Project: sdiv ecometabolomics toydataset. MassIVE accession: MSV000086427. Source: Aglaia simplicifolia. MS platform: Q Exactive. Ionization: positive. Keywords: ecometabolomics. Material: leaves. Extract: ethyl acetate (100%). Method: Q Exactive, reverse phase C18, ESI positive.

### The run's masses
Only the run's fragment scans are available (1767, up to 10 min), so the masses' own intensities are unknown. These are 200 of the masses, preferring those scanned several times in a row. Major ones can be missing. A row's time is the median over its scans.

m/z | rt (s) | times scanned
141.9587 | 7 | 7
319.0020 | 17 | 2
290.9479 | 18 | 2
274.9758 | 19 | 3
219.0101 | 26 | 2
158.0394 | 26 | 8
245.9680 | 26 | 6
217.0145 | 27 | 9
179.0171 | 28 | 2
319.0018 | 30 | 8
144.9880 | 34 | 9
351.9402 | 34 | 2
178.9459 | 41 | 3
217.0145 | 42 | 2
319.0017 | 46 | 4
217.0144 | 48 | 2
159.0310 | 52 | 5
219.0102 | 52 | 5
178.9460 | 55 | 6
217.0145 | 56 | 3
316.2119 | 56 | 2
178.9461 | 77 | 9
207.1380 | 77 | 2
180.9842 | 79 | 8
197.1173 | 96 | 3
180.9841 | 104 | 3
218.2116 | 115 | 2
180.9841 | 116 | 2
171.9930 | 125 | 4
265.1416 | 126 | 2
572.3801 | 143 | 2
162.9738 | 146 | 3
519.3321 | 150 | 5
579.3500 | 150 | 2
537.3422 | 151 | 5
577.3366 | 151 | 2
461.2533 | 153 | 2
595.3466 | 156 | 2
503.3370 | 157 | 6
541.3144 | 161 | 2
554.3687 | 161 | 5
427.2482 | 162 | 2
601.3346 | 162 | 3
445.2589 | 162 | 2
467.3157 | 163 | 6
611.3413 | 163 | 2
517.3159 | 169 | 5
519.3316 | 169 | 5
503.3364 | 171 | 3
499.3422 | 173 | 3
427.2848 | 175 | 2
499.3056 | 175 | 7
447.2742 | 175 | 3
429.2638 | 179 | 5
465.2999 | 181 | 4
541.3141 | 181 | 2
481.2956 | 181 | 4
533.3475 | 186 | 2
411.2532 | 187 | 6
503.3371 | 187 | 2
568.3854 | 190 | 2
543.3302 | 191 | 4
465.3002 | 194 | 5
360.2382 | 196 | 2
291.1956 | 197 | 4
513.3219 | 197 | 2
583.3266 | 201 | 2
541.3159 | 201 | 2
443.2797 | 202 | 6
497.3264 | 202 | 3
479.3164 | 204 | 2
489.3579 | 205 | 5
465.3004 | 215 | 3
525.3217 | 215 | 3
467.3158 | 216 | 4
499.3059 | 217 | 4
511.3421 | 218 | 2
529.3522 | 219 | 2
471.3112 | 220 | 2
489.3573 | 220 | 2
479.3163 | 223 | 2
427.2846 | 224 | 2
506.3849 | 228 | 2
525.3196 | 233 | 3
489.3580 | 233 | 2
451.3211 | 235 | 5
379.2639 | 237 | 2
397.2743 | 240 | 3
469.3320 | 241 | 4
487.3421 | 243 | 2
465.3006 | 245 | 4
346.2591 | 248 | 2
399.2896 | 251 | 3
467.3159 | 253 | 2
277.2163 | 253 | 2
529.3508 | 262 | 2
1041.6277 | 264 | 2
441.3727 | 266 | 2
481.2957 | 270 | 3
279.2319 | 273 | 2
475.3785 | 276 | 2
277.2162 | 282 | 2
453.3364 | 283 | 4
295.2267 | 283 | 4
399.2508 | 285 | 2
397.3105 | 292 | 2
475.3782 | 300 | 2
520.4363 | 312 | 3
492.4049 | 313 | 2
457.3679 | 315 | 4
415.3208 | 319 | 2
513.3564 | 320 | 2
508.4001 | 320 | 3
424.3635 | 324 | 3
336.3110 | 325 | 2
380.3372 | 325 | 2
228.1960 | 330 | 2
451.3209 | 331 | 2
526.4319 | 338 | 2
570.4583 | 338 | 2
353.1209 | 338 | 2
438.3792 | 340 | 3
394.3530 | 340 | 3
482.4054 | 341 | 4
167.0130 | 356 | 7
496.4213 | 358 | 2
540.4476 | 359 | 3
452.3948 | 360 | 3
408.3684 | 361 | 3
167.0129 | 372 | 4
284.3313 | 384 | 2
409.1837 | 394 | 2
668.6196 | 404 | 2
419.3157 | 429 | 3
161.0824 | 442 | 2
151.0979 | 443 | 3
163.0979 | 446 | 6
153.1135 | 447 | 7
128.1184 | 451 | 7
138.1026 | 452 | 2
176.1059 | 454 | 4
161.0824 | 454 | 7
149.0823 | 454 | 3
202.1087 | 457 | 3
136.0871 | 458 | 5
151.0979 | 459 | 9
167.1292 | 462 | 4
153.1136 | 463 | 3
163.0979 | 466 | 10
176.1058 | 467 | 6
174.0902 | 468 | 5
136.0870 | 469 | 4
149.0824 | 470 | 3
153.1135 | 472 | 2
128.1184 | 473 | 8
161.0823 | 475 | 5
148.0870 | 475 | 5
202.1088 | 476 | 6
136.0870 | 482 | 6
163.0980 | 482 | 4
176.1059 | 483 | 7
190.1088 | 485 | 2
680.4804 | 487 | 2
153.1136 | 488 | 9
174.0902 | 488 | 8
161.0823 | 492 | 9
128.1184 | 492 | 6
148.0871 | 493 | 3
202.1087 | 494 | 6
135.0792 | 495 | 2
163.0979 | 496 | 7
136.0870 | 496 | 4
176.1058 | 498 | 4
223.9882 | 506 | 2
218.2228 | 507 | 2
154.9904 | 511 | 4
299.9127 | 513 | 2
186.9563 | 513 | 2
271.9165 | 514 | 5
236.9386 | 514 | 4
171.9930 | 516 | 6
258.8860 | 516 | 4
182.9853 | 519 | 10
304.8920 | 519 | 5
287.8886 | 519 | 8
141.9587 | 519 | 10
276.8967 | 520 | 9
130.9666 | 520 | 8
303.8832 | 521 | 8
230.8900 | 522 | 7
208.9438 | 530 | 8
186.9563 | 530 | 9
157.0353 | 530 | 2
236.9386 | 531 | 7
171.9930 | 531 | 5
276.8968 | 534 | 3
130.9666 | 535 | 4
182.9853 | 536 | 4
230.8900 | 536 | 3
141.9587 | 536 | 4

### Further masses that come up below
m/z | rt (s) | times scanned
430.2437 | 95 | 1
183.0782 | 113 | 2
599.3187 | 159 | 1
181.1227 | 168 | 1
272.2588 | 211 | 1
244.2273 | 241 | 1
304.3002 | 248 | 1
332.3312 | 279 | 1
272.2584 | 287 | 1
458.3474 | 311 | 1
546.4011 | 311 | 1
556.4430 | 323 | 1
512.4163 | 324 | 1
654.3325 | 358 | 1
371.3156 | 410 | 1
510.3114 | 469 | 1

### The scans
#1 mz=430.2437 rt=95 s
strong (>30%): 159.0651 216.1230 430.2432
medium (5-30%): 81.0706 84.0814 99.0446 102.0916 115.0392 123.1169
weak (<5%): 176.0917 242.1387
[M+H]+ of C21H35NO8, probably COC(=O)CCC(=O)OCCN1C(C)(C)CC(OC(=O)CCC(=O)OC)CC1(C)C. (p = 0.77). Likely class: Carboxylic acids and derivatives.
Peaks: 81.0706 C6H9+; 84.0814 C5H10N+ tetrahydropyridinium (piperidine type); 99.0446 C5H7O2+; 102.0916 C5H12NO+; 115.0392 C5H7O3+ from *C(=O)CCC(=O)OC; 123.1169 C9H15+; 159.0651 C7H11O4+ from *CCOC(=O)CCC(=O)OC; 216.1230 C10H18NO4+; 242.1387 C12H20NO4+; 430.2432 precursor
Structure candidates for C21H35NO8 [M+H]+, most likely first: COC(=O)CCC(=O)OCCN1C(C)(C)CC(OC(=O)CCC(=O)OC)CC1(C)C, p=0.77; other, p=0.23

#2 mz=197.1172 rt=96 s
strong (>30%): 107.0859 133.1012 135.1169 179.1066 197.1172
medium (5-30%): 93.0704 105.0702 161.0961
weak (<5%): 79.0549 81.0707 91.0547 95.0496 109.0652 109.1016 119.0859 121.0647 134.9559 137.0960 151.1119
Putatively Loliolide (C11H16O3, [M+H]+): CC12CC(O)CC(C)(C)C1=CC(=O)O2 Stereochemistry is not determined.
Peaks: 79.0549 C6H7+; 81.0707 C6H9+; 91.0547 C7H7+; 93.0704 C7H9+; 95.0496 C6H7O+; 105.0702 C8H9+ loss of C3H8O3; 107.0859 C8H11+ loss of C3H6O3; 109.0652 C7H9O+ loss of C4H8O2; 109.1016 C8H13+ loss of C3H4O3; 119.0859 C9H11+ loss of C2H6O3; 121.0647 C8H9O+ loss of C3H8O2; 135.1169 C10H15+ loss of CH2O3; 137.0960 C9H13O+ loss of C2H4O2; 151.1119 C10H15O+ loss of CH2O2; 161.0961 C11H13O+ loss of 2 H2O; 179.1066 C11H15O2+ loss of H2O; 197.1172 precursor

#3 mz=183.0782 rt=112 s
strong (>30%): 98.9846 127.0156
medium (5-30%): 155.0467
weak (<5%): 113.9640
[M+H]+ of C6H15O4P: Triethyl phosphate, CCOP(=O)(OCC)OCC. (p = 0.98). Likely class: Organic phosphoric acids and derivatives.
Peaks: 98.9846 H4O4P+ loss of C6H12; 127.0156 C2H8O4P+ loss of C4H8; 155.0467 C4H12O4P+ loss of C2H4
Structure candidates for C6H15O4P [M+H]+, most likely first: Triethyl phosphate, CCOP(=O)(OCC)OCC, p=0.98; other, p=0.02

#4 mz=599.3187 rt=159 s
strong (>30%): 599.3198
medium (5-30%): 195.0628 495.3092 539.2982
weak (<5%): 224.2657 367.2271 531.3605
Tentatively Oleandrin, COC1CC(OC2CCC3(C)C(CCC4C3CCC3(C)C(C5=CC(=O)OC5)C(OC(C)=O)CC43O)C2)OC(C)C1O (C32H48O9, [M+Na]+). (p = 0.61). Likely class: Steroids and steroid derivatives.
Peaks: 195.0628 C8H12NaO4+; 495.3092 C29H44NaO5+; 539.2982 C30H44NaO7+ loss of C2H4O2; 599.3198 precursor
Structure candidates for C32H48O9 [M+Na]+, most likely first: Oleandrin, COC1CC(OC2CCC3(C)C(CCC4C3CCC3(C)C(C5=CC(=O)OC5)C(OC(C)=O)CC43O)C2)OC(C)C1O, p=0.61; other, p=0.39

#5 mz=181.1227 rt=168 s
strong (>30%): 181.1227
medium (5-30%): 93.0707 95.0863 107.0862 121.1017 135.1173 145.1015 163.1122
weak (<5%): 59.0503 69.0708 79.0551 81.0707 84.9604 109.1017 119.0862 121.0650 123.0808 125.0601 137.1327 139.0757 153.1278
Dihydroactinidiolide, C11H16O2, [M+H]+, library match (level 2). SMILES CC1(C)CCCC2(C)OC(=O)C=C12.
Peaks: 59.0503 C3H7O+; 69.0708 C5H9+; 79.0551 C6H7+; 81.0707 C6H9+; 93.0707 C7H9+ loss of C4H8O2; 95.0863 C7H11+ loss of C4H6O2; 107.0862 C8H11+ loss of C3H6O2; 109.1017 C8H13+ loss of C3H4O2; 119.0862 C9H11+ loss of C2H6O2; 121.0650 C8H9O+ loss of C3H8O; 121.1017 C9H13+ loss of C2H4O2; 123.0808 C8H11O+ loss of C3H6O; 125.0601 C7H9O2+ loss of C4H8; 135.1173 C10H15+ loss of CH2O2; 137.1327 C10H17+ loss of CO2; 139.0757 C8H11O2+ loss of C3H6; 145.1015 C11H13+ loss of 2 H2O; 153.1278 C10H17O+ loss of CO; 163.1122 C11H15O+ loss of H2O; 181.1227 precursor

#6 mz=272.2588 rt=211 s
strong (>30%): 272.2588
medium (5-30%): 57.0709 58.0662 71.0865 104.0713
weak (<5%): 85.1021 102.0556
Likely 2-(Dodecyldimethylammonio)acetate, CCCCCCCCCCCC[N+](C)(C)CC(=O)[O-] or a close isomer (C16H33NO2, [M+H]+). (p = 0.82). Likely class: Carboxylic acids and derivatives.
Peaks: 57.0709 C4H9+; 58.0662 C3H8N+; 71.0865 C5H11+; 85.1021 C6H13+; 104.0713 C4H10NO2+; 272.2588 precursor

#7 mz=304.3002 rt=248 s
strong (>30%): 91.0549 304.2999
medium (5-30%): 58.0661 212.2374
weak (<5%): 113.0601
[M]+ of C21H38N: Benzododecinium, CCCCCCCCCCCC[N+](C)(C)Cc1ccccc1, or an isomer much like it. (p = 0.97). Likely class: Benzene and substituted derivatives.
Peaks: 58.0661 C3H8N+; 91.0549 C7H7+; 212.2374 C14H30N+ loss of C7H8; 304.2999 precursor

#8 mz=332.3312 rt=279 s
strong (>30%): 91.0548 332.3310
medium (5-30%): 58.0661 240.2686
[M]+ of C23H42N: Benzyl-dimethyl-tetradecylammonium, CCCCCCCCCCCCCC[N+](C)(C)Cc1ccccc1, or an isomer much like it. (p = 0.97). Likely class: Benzene and substituted derivatives.
Peaks: 58.0661 C3H8N+; 91.0548 C7H7+; 240.2686 C16H34N+ loss of C7H8; 332.3310 precursor

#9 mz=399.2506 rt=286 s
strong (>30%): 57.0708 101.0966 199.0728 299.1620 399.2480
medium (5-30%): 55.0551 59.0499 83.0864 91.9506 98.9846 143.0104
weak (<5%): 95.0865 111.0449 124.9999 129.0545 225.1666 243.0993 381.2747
Level 2: Tri(butoxyethyl)phosphate | C18H39O7P | [M+H]+ | CCCCOCCOP(=O)(OCCOCCCC)OCCOCCCC Isomers are not excluded. (Organic phosphoric acids and derivatives).
Peaks: 55.0551 C4H7+; 57.0708 C4H9+; 59.0499 C3H7O+; 83.0864 C6H11+; 98.9846 H4O4P+; 101.0966 C6H13O+; 124.9999 C2H6O4P+; 143.0104 C2H8O5P+; 199.0728 C6H16O5P+; 243.0993 C8H20O6P+; 299.1620 C12H28O6P+; 399.2480 precursor

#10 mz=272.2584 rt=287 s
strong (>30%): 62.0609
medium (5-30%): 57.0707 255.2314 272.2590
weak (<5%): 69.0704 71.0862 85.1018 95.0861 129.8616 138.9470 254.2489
[M+H]+ of Myristoyl Ethanolamide (C16H33NO2); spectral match. C(CCCCCCC)CCCCCC(=O)NCCO The spectrum does not place double bonds or branches. Belongs to Organonitrogen compounds.
Peaks: 57.0707 C4H9+; 62.0609 C2H8NO+; 69.0704 C5H9+; 71.0862 C5H11+; 85.1018 C6H13+; 95.0861 C7H11+; 254.2489 C16H32NO+ loss of H2O; 272.2590 precursor

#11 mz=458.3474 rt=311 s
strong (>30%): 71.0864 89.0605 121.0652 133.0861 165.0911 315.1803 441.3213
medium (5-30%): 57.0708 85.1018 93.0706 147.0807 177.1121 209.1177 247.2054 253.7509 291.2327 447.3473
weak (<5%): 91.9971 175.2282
Tentatively CCCCCCC(C)(C)c1ccc(OCCOCCOCCOCCOCCO)cc1 or a related isomer (C25H44O6, [M+NH4]+). (p = 0.52). Likely class: Benzene and substituted derivatives.
Peaks: 57.0708 C4H9+; 71.0864 C5H11+; 85.1018 C6H13+; 93.0706 C7H9+; 121.0652 C8H9O+; 147.0807 C10H11O+; 165.0911 C10H13O2+; 209.1177 C12H17O3+; 247.2054 C17H27O+; 315.1803 C16H27O6+; 441.3213 C25H45O6+ loss of NH3
Structure candidates for C25H44O6 [M+NH4]+, most likely first: CCCCCCC(C)(C)c1ccc(OCCOCCOCCOCCOCCO)cc1, p=0.40; CCCCCCCCCc1ccc(OCCOCCOCCOCCOCCO)cc1, p=0.12; CCC(C)CCC(CC)c1ccc(OCCOCCOCCOCCOCCO)cc1, p=0.03; other, p=0.45

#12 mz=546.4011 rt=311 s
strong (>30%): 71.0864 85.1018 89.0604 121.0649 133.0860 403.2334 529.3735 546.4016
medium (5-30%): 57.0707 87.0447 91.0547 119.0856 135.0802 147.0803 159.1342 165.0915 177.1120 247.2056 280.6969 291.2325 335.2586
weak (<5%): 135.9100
Tentatively CCCCCCCCCc1ccc(OCCOCCOCCOCCOCCOCCOCCO)cc1 (C29H52O8, [M+NH4]+). (p = 0.56). Likely class: Phenol ethers.
Peaks: 57.0707 C4H9+; 71.0864 C5H11+; 85.1018 C6H13+; 87.0447 C4H7O2+; 91.0547 C7H7+; 119.0856 C9H11+; 121.0649 C8H9O+; 135.0802 C9H11O+; 147.0803 C10H11O+; 165.0915 C10H13O2+; 247.2056 C17H27O+; 291.2325 C19H31O2+; 403.2334 C20H35O8+; 529.3735 C29H53O8+ loss of NH3; 546.4016 precursor
Structure candidates for C29H52O8 [M+NH4]+, most likely first: CCCCCCCCCc1ccc(OCCOCCOCCOCCOCCOCCOCCO)cc1, p=0.56; CCCCCCC(C)(C)c1ccc(OCCOCCOCCOCCOCCOCCOCCO)cc1, p=0.09; CCC(C)CCC(CC)c1ccc(OCCOCCOCCOCCOCCOCCOCCO)cc1, p=0.04; other, p=0.31

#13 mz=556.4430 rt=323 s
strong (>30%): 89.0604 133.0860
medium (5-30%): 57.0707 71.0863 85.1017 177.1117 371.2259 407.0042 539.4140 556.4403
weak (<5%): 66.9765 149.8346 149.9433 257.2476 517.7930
Likely Octaethylene glycol monododecyl ether, CCCCCCCCCCCCOCCOCCOCCOCCOCCOCCOCCOCCO or a close isomer (C28H58O9, [M+NH4]+). (p = 0.72). Likely class: Organooxygen compounds.
Peaks: 57.0707 C4H9+; 71.0863 C5H11+; 85.1017 C6H13+; 89.0604 C4H9O2+; 257.2476 C16H33O2+; 556.4403 precursor

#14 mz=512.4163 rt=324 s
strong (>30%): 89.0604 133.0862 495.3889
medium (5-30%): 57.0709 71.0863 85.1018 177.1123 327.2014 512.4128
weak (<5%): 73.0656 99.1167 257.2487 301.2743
Tentatively Dodecylheptaglycol, CCCCCCCCCCCCOCCOCCOCCOCCOCCOCCOCCO or a related isomer (C26H54O8, [M+NH4]+). (p = 0.68). Likely class: Organooxygen compounds.
Peaks: 57.0709 C4H9+; 71.0863 C5H11+; 85.1018 C6H13+; 89.0604 C4H9O2+; 177.1123 C8H17O4+; 327.2014 C14H31O8+; 495.3889 C26H55O8+ loss of NH3; 512.4128 precursor

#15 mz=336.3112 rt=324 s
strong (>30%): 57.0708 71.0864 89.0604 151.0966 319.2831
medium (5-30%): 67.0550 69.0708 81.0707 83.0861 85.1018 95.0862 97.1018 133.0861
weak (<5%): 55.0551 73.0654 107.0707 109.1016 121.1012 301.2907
Likely Triethylene Glycol Monododecyl Ether, CCCCCCCCCCCCOCCOCCOCCO or a close isomer (C18H38O4, [M+NH4]+). (p = 0.78). Likely class: Organooxygen compounds.
Peaks: 55.0551 C4H7+; 57.0708 C4H9+; 67.0550 C5H7+; 69.0708 C5H9+; 71.0864 C5H11+; 81.0707 C6H9+; 83.0861 C6H11+; 85.1018 C6H13+; 95.0862 C7H11+; 97.1018 C7H13+; 109.1016 C8H13+; 151.0966 C6H15O4+

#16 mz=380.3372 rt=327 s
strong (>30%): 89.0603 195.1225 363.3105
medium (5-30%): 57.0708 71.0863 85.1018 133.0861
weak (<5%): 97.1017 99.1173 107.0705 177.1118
Likely 3,6,9,12-Tetraoxatetracosan-1-ol, CCCCCCCCCCCCOCCOCCOCCOCCO or a close isomer (C20H42O5, [M+NH4]+). (p = 0.78).
Peaks: 57.0708 C4H9+; 71.0863 C5H11+; 85.1018 C6H13+; 195.1225 C8H19O5+; 363.3105 C20H43O5+ loss of NH3

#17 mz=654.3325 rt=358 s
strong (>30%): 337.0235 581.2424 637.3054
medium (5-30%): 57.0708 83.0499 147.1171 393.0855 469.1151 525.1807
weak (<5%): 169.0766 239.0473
Tentatively CC(C)(C)c1ccc(OP2(=O)OCC3(CO2)COP(=O)(Oc2ccc(C(C)(C)C)cc2C(C)(C)C)OC3)c(C(C)(C)C)c1 (C33H50O8P2, [M+NH4]+). (p = 0.65).
Peaks: 57.0708 C4H9+; 83.0499 C5H7O+; 147.1171 C11H15+; 239.0473 C11H12O4P+; 337.0235 C11H15O8P2+; 525.1807 C25H35O8P2+; 581.2424 C29H43O8P2+ loss of C4H11N; 637.3054 C33H51O8P2+ loss of NH3
Structure candidates for C33H50O8P2 [M+NH4]+, most likely first: CC(C)(C)c1ccc(OP2(=O)OCC3(CO2)COP(=O)(Oc2ccc(C(C)(C)C)cc2C(C)(C)C)OC3)c(C(C)(C)C)c1, p=0.65; other, p=0.35

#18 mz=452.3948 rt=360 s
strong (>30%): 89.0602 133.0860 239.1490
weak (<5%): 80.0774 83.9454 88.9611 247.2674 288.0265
Likely CCCCCCCCCCCCCCOCCOCCOCCOCCOCCO or a close isomer (C24H50O6, [M+NH4]+). (p = 0.74).
Peaks: 239.1490 C10H23O6+

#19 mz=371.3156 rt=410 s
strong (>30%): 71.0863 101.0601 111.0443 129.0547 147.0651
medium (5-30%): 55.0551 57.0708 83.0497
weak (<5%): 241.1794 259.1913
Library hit: Di(2-ethylhexyl) adipate; C22H42O4; [M+H]+; CCCCC(CC)COC(=O)CCCCC(=O)OCC(CC)CCCC.
Peaks: 55.0551 C4H7+; 57.0708 C4H9+ from *CCCC; 71.0863 C5H11+; 83.0497 C5H7O+; 101.0601 C5H9O2+; 111.0443 C6H7O2+; 129.0547 C6H9O3+; 147.0651 C6H11O4+; 259.1913 C14H27O4+ from *OC(=O)CCCCC(=O)OCC(CC)CCCC

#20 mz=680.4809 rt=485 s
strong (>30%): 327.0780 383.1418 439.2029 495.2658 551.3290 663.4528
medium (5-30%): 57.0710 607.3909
[M+NH4]+ of C42H63O4P, probably Tris(2,4-di-tert-butylphenyl)phosphate, CC(C)(C)c1ccc(OP(=O)(Oc2ccc(C(C)(C)C)cc2C(C)(C)C)Oc2ccc(C(C)(C)C)cc2C(C)(C)C)c(C(C)(C)C)c1. (p = 0.84). Likely class: Organic phosphoric acids and derivatives.
Peaks: 57.0710 C4H9+ from *C(C)(C)C; 327.0780 C18H16O4P+; 383.1418 C22H24O4P+; 439.2029 C26H32O4P+; 495.2658 C30H40O4P+; 551.3290 C34H48O4P+; 607.3909 C38H56O4P+ loss of C4H11N; 663.4528 C42H64O4P+ loss of NH3
Structure candidates for C42H63O4P [M+NH4]+, most likely first: Tris(2,4-di-tert-butylphenyl)phosphate, CC(C)(C)c1ccc(OP(=O)(Oc2ccc(C(C)(C)C)cc2C(C)(C)C)Oc2ccc(C(C)(C)C)cc2C(C)(C)C)c(C(C)(C)C)c1, p=0.84; other, p=0.16

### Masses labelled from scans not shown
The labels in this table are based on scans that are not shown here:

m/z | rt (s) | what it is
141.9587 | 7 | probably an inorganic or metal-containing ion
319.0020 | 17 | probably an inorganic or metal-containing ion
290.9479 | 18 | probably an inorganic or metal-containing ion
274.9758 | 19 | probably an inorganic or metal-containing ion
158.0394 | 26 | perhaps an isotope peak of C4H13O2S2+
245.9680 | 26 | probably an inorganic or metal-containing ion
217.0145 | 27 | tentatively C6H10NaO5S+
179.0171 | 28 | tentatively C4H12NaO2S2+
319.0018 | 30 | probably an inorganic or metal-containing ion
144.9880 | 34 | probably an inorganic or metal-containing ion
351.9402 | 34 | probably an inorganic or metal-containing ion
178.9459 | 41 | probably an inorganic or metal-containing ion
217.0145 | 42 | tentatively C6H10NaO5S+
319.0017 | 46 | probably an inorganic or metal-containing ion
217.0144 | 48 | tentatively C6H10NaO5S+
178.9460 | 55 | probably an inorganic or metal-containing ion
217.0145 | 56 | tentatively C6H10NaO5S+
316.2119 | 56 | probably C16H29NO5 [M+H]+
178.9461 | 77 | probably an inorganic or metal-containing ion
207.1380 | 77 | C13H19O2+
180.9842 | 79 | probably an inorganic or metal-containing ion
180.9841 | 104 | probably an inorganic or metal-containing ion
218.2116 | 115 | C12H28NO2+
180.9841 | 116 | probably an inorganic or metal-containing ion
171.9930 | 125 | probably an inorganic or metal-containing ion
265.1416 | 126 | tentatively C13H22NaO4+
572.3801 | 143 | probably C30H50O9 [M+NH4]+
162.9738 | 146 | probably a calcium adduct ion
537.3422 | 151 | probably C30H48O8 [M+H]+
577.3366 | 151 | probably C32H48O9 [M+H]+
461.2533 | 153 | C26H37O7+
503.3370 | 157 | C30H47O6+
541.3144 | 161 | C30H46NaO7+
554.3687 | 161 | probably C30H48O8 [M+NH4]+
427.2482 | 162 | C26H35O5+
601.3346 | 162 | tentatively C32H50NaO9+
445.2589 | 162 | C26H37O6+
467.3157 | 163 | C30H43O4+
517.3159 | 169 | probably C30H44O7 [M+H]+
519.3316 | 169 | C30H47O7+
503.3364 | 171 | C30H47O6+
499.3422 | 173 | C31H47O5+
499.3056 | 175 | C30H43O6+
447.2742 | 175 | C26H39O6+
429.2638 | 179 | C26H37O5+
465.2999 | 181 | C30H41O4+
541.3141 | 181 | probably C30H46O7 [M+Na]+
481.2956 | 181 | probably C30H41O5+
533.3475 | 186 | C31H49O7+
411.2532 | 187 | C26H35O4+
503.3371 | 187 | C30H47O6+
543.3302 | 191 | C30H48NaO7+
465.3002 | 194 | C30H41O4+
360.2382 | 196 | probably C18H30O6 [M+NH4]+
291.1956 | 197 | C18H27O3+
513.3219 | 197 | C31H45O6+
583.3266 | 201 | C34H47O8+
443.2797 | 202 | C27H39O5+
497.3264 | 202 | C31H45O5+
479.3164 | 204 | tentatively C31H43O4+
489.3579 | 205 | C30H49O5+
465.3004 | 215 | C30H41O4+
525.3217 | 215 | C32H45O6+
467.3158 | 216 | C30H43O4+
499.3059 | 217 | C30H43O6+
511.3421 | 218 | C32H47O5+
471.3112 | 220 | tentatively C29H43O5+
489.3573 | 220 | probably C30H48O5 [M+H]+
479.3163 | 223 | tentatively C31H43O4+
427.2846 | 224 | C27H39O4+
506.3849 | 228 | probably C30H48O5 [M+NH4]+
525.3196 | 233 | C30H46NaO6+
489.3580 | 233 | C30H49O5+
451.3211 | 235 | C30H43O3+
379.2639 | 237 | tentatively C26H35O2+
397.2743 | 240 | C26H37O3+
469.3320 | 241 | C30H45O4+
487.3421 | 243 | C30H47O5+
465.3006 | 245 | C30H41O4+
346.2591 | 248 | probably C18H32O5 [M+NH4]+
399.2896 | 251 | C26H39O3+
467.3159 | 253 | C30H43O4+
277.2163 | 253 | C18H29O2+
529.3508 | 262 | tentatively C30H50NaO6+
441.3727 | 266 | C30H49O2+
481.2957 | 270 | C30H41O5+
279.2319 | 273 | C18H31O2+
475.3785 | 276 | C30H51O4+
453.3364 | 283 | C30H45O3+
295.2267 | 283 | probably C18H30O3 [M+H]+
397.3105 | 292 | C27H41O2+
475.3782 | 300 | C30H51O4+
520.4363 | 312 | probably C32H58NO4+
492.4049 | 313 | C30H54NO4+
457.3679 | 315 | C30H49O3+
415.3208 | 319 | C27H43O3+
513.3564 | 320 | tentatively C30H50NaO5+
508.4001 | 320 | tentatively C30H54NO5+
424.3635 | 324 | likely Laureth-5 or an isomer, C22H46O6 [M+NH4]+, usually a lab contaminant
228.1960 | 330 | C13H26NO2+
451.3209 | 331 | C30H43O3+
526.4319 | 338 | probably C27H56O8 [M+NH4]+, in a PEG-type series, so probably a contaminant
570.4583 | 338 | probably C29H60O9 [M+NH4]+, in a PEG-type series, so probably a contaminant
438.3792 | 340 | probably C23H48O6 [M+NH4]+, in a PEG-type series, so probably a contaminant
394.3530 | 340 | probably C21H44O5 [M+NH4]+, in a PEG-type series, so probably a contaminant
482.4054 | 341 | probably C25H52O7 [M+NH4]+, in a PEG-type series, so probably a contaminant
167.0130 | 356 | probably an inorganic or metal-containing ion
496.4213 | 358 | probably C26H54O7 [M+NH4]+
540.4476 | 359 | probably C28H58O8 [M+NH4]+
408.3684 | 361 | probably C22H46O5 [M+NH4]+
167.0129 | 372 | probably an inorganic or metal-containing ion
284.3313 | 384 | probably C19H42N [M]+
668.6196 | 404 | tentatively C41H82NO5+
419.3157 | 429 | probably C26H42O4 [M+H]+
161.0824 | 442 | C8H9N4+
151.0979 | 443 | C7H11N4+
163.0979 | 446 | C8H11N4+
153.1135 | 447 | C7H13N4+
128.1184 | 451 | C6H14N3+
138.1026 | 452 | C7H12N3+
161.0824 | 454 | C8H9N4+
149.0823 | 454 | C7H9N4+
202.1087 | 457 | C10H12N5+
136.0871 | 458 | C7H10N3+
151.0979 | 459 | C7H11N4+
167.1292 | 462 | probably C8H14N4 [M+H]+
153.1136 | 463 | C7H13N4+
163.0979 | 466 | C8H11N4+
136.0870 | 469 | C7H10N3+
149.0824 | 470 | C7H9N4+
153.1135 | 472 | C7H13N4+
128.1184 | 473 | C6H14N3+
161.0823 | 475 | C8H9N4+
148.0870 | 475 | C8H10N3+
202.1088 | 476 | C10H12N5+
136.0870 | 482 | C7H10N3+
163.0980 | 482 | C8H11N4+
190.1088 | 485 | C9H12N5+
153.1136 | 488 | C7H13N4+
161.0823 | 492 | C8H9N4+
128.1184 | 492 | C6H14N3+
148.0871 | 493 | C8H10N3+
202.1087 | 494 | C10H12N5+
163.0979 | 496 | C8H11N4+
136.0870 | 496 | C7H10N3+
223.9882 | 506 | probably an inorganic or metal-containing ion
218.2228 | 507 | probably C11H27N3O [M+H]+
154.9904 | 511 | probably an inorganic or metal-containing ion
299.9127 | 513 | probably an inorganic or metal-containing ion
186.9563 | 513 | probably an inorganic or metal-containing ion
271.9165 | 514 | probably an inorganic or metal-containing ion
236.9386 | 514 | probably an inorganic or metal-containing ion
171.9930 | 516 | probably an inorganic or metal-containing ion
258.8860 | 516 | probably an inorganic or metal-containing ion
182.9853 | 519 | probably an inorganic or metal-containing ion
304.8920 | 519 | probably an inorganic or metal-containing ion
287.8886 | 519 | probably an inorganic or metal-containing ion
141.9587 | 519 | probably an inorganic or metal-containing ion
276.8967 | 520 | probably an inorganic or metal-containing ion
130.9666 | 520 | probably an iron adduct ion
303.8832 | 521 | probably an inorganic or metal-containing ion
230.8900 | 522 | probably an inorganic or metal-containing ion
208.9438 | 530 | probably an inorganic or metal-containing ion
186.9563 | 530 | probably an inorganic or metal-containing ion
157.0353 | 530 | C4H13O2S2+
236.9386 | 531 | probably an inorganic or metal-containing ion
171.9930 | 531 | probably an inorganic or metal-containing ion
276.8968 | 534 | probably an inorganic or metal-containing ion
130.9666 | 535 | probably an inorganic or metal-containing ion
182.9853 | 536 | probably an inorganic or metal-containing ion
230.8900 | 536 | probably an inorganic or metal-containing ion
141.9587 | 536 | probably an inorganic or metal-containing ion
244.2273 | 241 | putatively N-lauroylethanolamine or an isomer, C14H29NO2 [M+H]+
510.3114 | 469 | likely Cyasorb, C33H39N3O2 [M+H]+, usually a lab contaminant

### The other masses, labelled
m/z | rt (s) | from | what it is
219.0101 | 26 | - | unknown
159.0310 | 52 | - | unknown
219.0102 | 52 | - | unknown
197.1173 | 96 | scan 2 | putatively Loliolide, C11H16O3 [M+H]+
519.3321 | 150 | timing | probably [M+H-H2O]+ of the molecule that gives 537.3422 (C30H48O8)
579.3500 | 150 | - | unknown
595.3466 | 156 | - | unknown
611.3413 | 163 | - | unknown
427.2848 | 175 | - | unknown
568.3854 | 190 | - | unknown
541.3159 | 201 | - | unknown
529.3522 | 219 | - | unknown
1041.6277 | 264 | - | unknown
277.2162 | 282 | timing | probably [M+H-H2O]+ of the molecule that gives 295.2267 (C18H30O3)
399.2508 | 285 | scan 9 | putatively Tri(butoxyethyl)phosphate, C18H39O7P [M+H]+, usually a lab contaminant
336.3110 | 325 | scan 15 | likely Triethylene Glycol Monododecyl Ether or an isomer, C18H38O4 [M+NH4]+, usually a lab contaminant
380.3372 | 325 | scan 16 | likely 3,6,9,12-Tetraoxatetracosan-1-ol or an isomer, C20H42O5 [M+NH4]+, usually a lab contaminant
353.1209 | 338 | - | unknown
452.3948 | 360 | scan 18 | likely CCCCCCCCCCCCCCOCCOCCOCCOCCOCCO or an isomer, C24H50O6 [M+NH4]+, usually a lab contaminant
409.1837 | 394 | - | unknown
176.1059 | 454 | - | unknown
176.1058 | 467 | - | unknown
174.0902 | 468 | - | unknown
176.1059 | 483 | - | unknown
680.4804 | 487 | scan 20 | likely Tris(2,4-di-tert-butylphenyl)phosphate, C42H63O4P [M+NH4]+, usually a lab contaminant
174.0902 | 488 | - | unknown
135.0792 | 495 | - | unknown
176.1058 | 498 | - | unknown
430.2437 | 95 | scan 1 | likely COC(=O)CCC(=O)OCCN1C(C)(C)CC(OC(=O)CCC(=O)OC)CC1(C)C, C21H35NO8 [M+H]+, usually a lab contaminant
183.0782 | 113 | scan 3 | Triethyl phosphate, C6H15O4P [M+H]+, usually a lab contaminant
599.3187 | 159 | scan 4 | tentatively Oleandrin, C32H48O9 [M+Na]+
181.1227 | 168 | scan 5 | putatively Dihydroactinidiolide, C11H16O2 [M+H]+
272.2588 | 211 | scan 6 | likely 2-(Dodecyldimethylammonio)acetate or an isomer, C16H33NO2 [M+H]+, usually a lab contaminant
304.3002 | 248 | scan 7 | Benzododecinium or an isomer, C21H38N [M]+, usually a lab contaminant
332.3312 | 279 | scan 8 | Benzyl-dimethyl-tetradecylammonium or an isomer, C23H42N [M]+, usually a lab contaminant
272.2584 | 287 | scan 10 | putatively Myristoyl Ethanolamide or an isomer, C16H33NO2 [M+H]+
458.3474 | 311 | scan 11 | tentatively CCCCCCC(C)(C)c1ccc(OCCOCCOCCOCCOCCO)cc1 or an isomer, C25H44O6 [M+NH4]+, usually a lab contaminant
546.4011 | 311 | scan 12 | tentatively CCCCCCCCCc1ccc(OCCOCCOCCOCCOCCOCCOCCO)cc1, C29H52O8 [M+NH4]+, usually a lab contaminant
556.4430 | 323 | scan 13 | likely Octaethylene glycol monododecyl ether or an isomer, C28H58O9 [M+NH4]+, usually a lab contaminant
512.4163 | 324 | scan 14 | tentatively Dodecylheptaglycol or an isomer, C26H54O8 [M+NH4]+, usually a lab contaminant
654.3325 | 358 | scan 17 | tentatively CC(C)(C)c1ccc(OP2(=O)OCC3(CO2)COP(=O)(Oc2ccc(C(C)(C)C)cc2C(C)(C)C)OC3)c(C(C)(C)C)c1, C33H50O8P2 [M+NH4]+, usually a lab contaminant
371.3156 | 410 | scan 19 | putatively Di(2-ethylhexyl) adipate, C22H42O4 [M+H]+, usually a lab contaminant

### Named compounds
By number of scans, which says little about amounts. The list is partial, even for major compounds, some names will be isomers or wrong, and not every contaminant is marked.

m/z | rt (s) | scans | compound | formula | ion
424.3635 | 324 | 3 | likely Laureth-5 or an isomer, usually a lab contaminant | C22H46O6 | [M+NH4]+
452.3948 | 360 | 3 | likely CCCCCCCCCCCCCCOCCOCCOCCOCCOCCO or an isomer, usually a lab contaminant | C24H50O6 | [M+NH4]+
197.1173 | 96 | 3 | putatively Loliolide | C11H16O3 | [M+H]+
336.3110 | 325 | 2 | likely Triethylene Glycol Monododecyl Ether or an isomer, usually a lab contaminant | C18H38O4 | [M+NH4]+
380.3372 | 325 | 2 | likely 3,6,9,12-Tetraoxatetracosan-1-ol or an isomer, usually a lab contaminant | C20H42O5 | [M+NH4]+
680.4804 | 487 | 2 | likely Tris(2,4-di-tert-butylphenyl)phosphate, usually a lab contaminant | C42H63O4P | [M+NH4]+
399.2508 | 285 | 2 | putatively Tri(butoxyethyl)phosphate, usually a lab contaminant | C18H39O7P | [M+H]+
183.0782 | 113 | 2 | Triethyl phosphate, usually a lab contaminant | C6H15O4P | [M+H]+
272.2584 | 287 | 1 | putatively Myristoyl Ethanolamide or an isomer | C16H33NO2 | [M+H]+
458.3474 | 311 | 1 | tentatively CCCCCCC(C)(C)c1ccc(OCCOCCOCCOCCOCCO)cc1 or an isomer, usually a lab contaminant | C25H44O6 | [M+NH4]+
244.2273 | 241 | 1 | putatively N-lauroylethanolamine or an isomer | C14H29NO2 | [M+H]+
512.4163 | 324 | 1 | tentatively Dodecylheptaglycol or an isomer, usually a lab contaminant | C26H54O8 | [M+NH4]+
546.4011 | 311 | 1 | tentatively CCCCCCCCCc1ccc(OCCOCCOCCOCCOCCOCCOCCO)cc1, usually a lab contaminant | C29H52O8 | [M+NH4]+
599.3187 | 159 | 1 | tentatively Oleandrin | C32H48O9 | [M+Na]+
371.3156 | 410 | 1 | putatively Di(2-ethylhexyl) adipate, usually a lab contaminant | C22H42O4 | [M+H]+
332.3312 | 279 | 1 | Benzyl-dimethyl-tetradecylammonium or an isomer, usually a lab contaminant | C23H42N | [M]+
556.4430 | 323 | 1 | likely Octaethylene glycol monododecyl ether or an isomer, usually a lab contaminant | C28H58O9 | [M+NH4]+
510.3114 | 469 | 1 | likely Cyasorb, usually a lab contaminant | C33H39N3O2 | [M+H]+
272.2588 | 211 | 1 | likely 2-(Dodecyldimethylammonio)acetate or an isomer, usually a lab contaminant | C16H33NO2 | [M+H]+
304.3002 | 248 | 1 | Benzododecinium or an isomer, usually a lab contaminant | C21H38N | [M]+
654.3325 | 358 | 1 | tentatively CC(C)(C)c1ccc(OP2(=O)OCC3(CO2)COP(=O)(Oc2ccc(C(C)(C)C)cc2C(C)(C)C)OC3)c(C(C)(C)C)c1, usually a lab contaminant | C33H50O8P2 | [M+NH4]+
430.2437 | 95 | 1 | likely COC(=O)CCC(=O)OCCN1C(C)(C)CC(OC(=O)CCC(=O)OC)CC1(C)C, usually a lab contaminant | C21H35NO8 | [M+H]+
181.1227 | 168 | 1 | putatively Dihydroactinidiolide | C11H16O2 | [M+H]+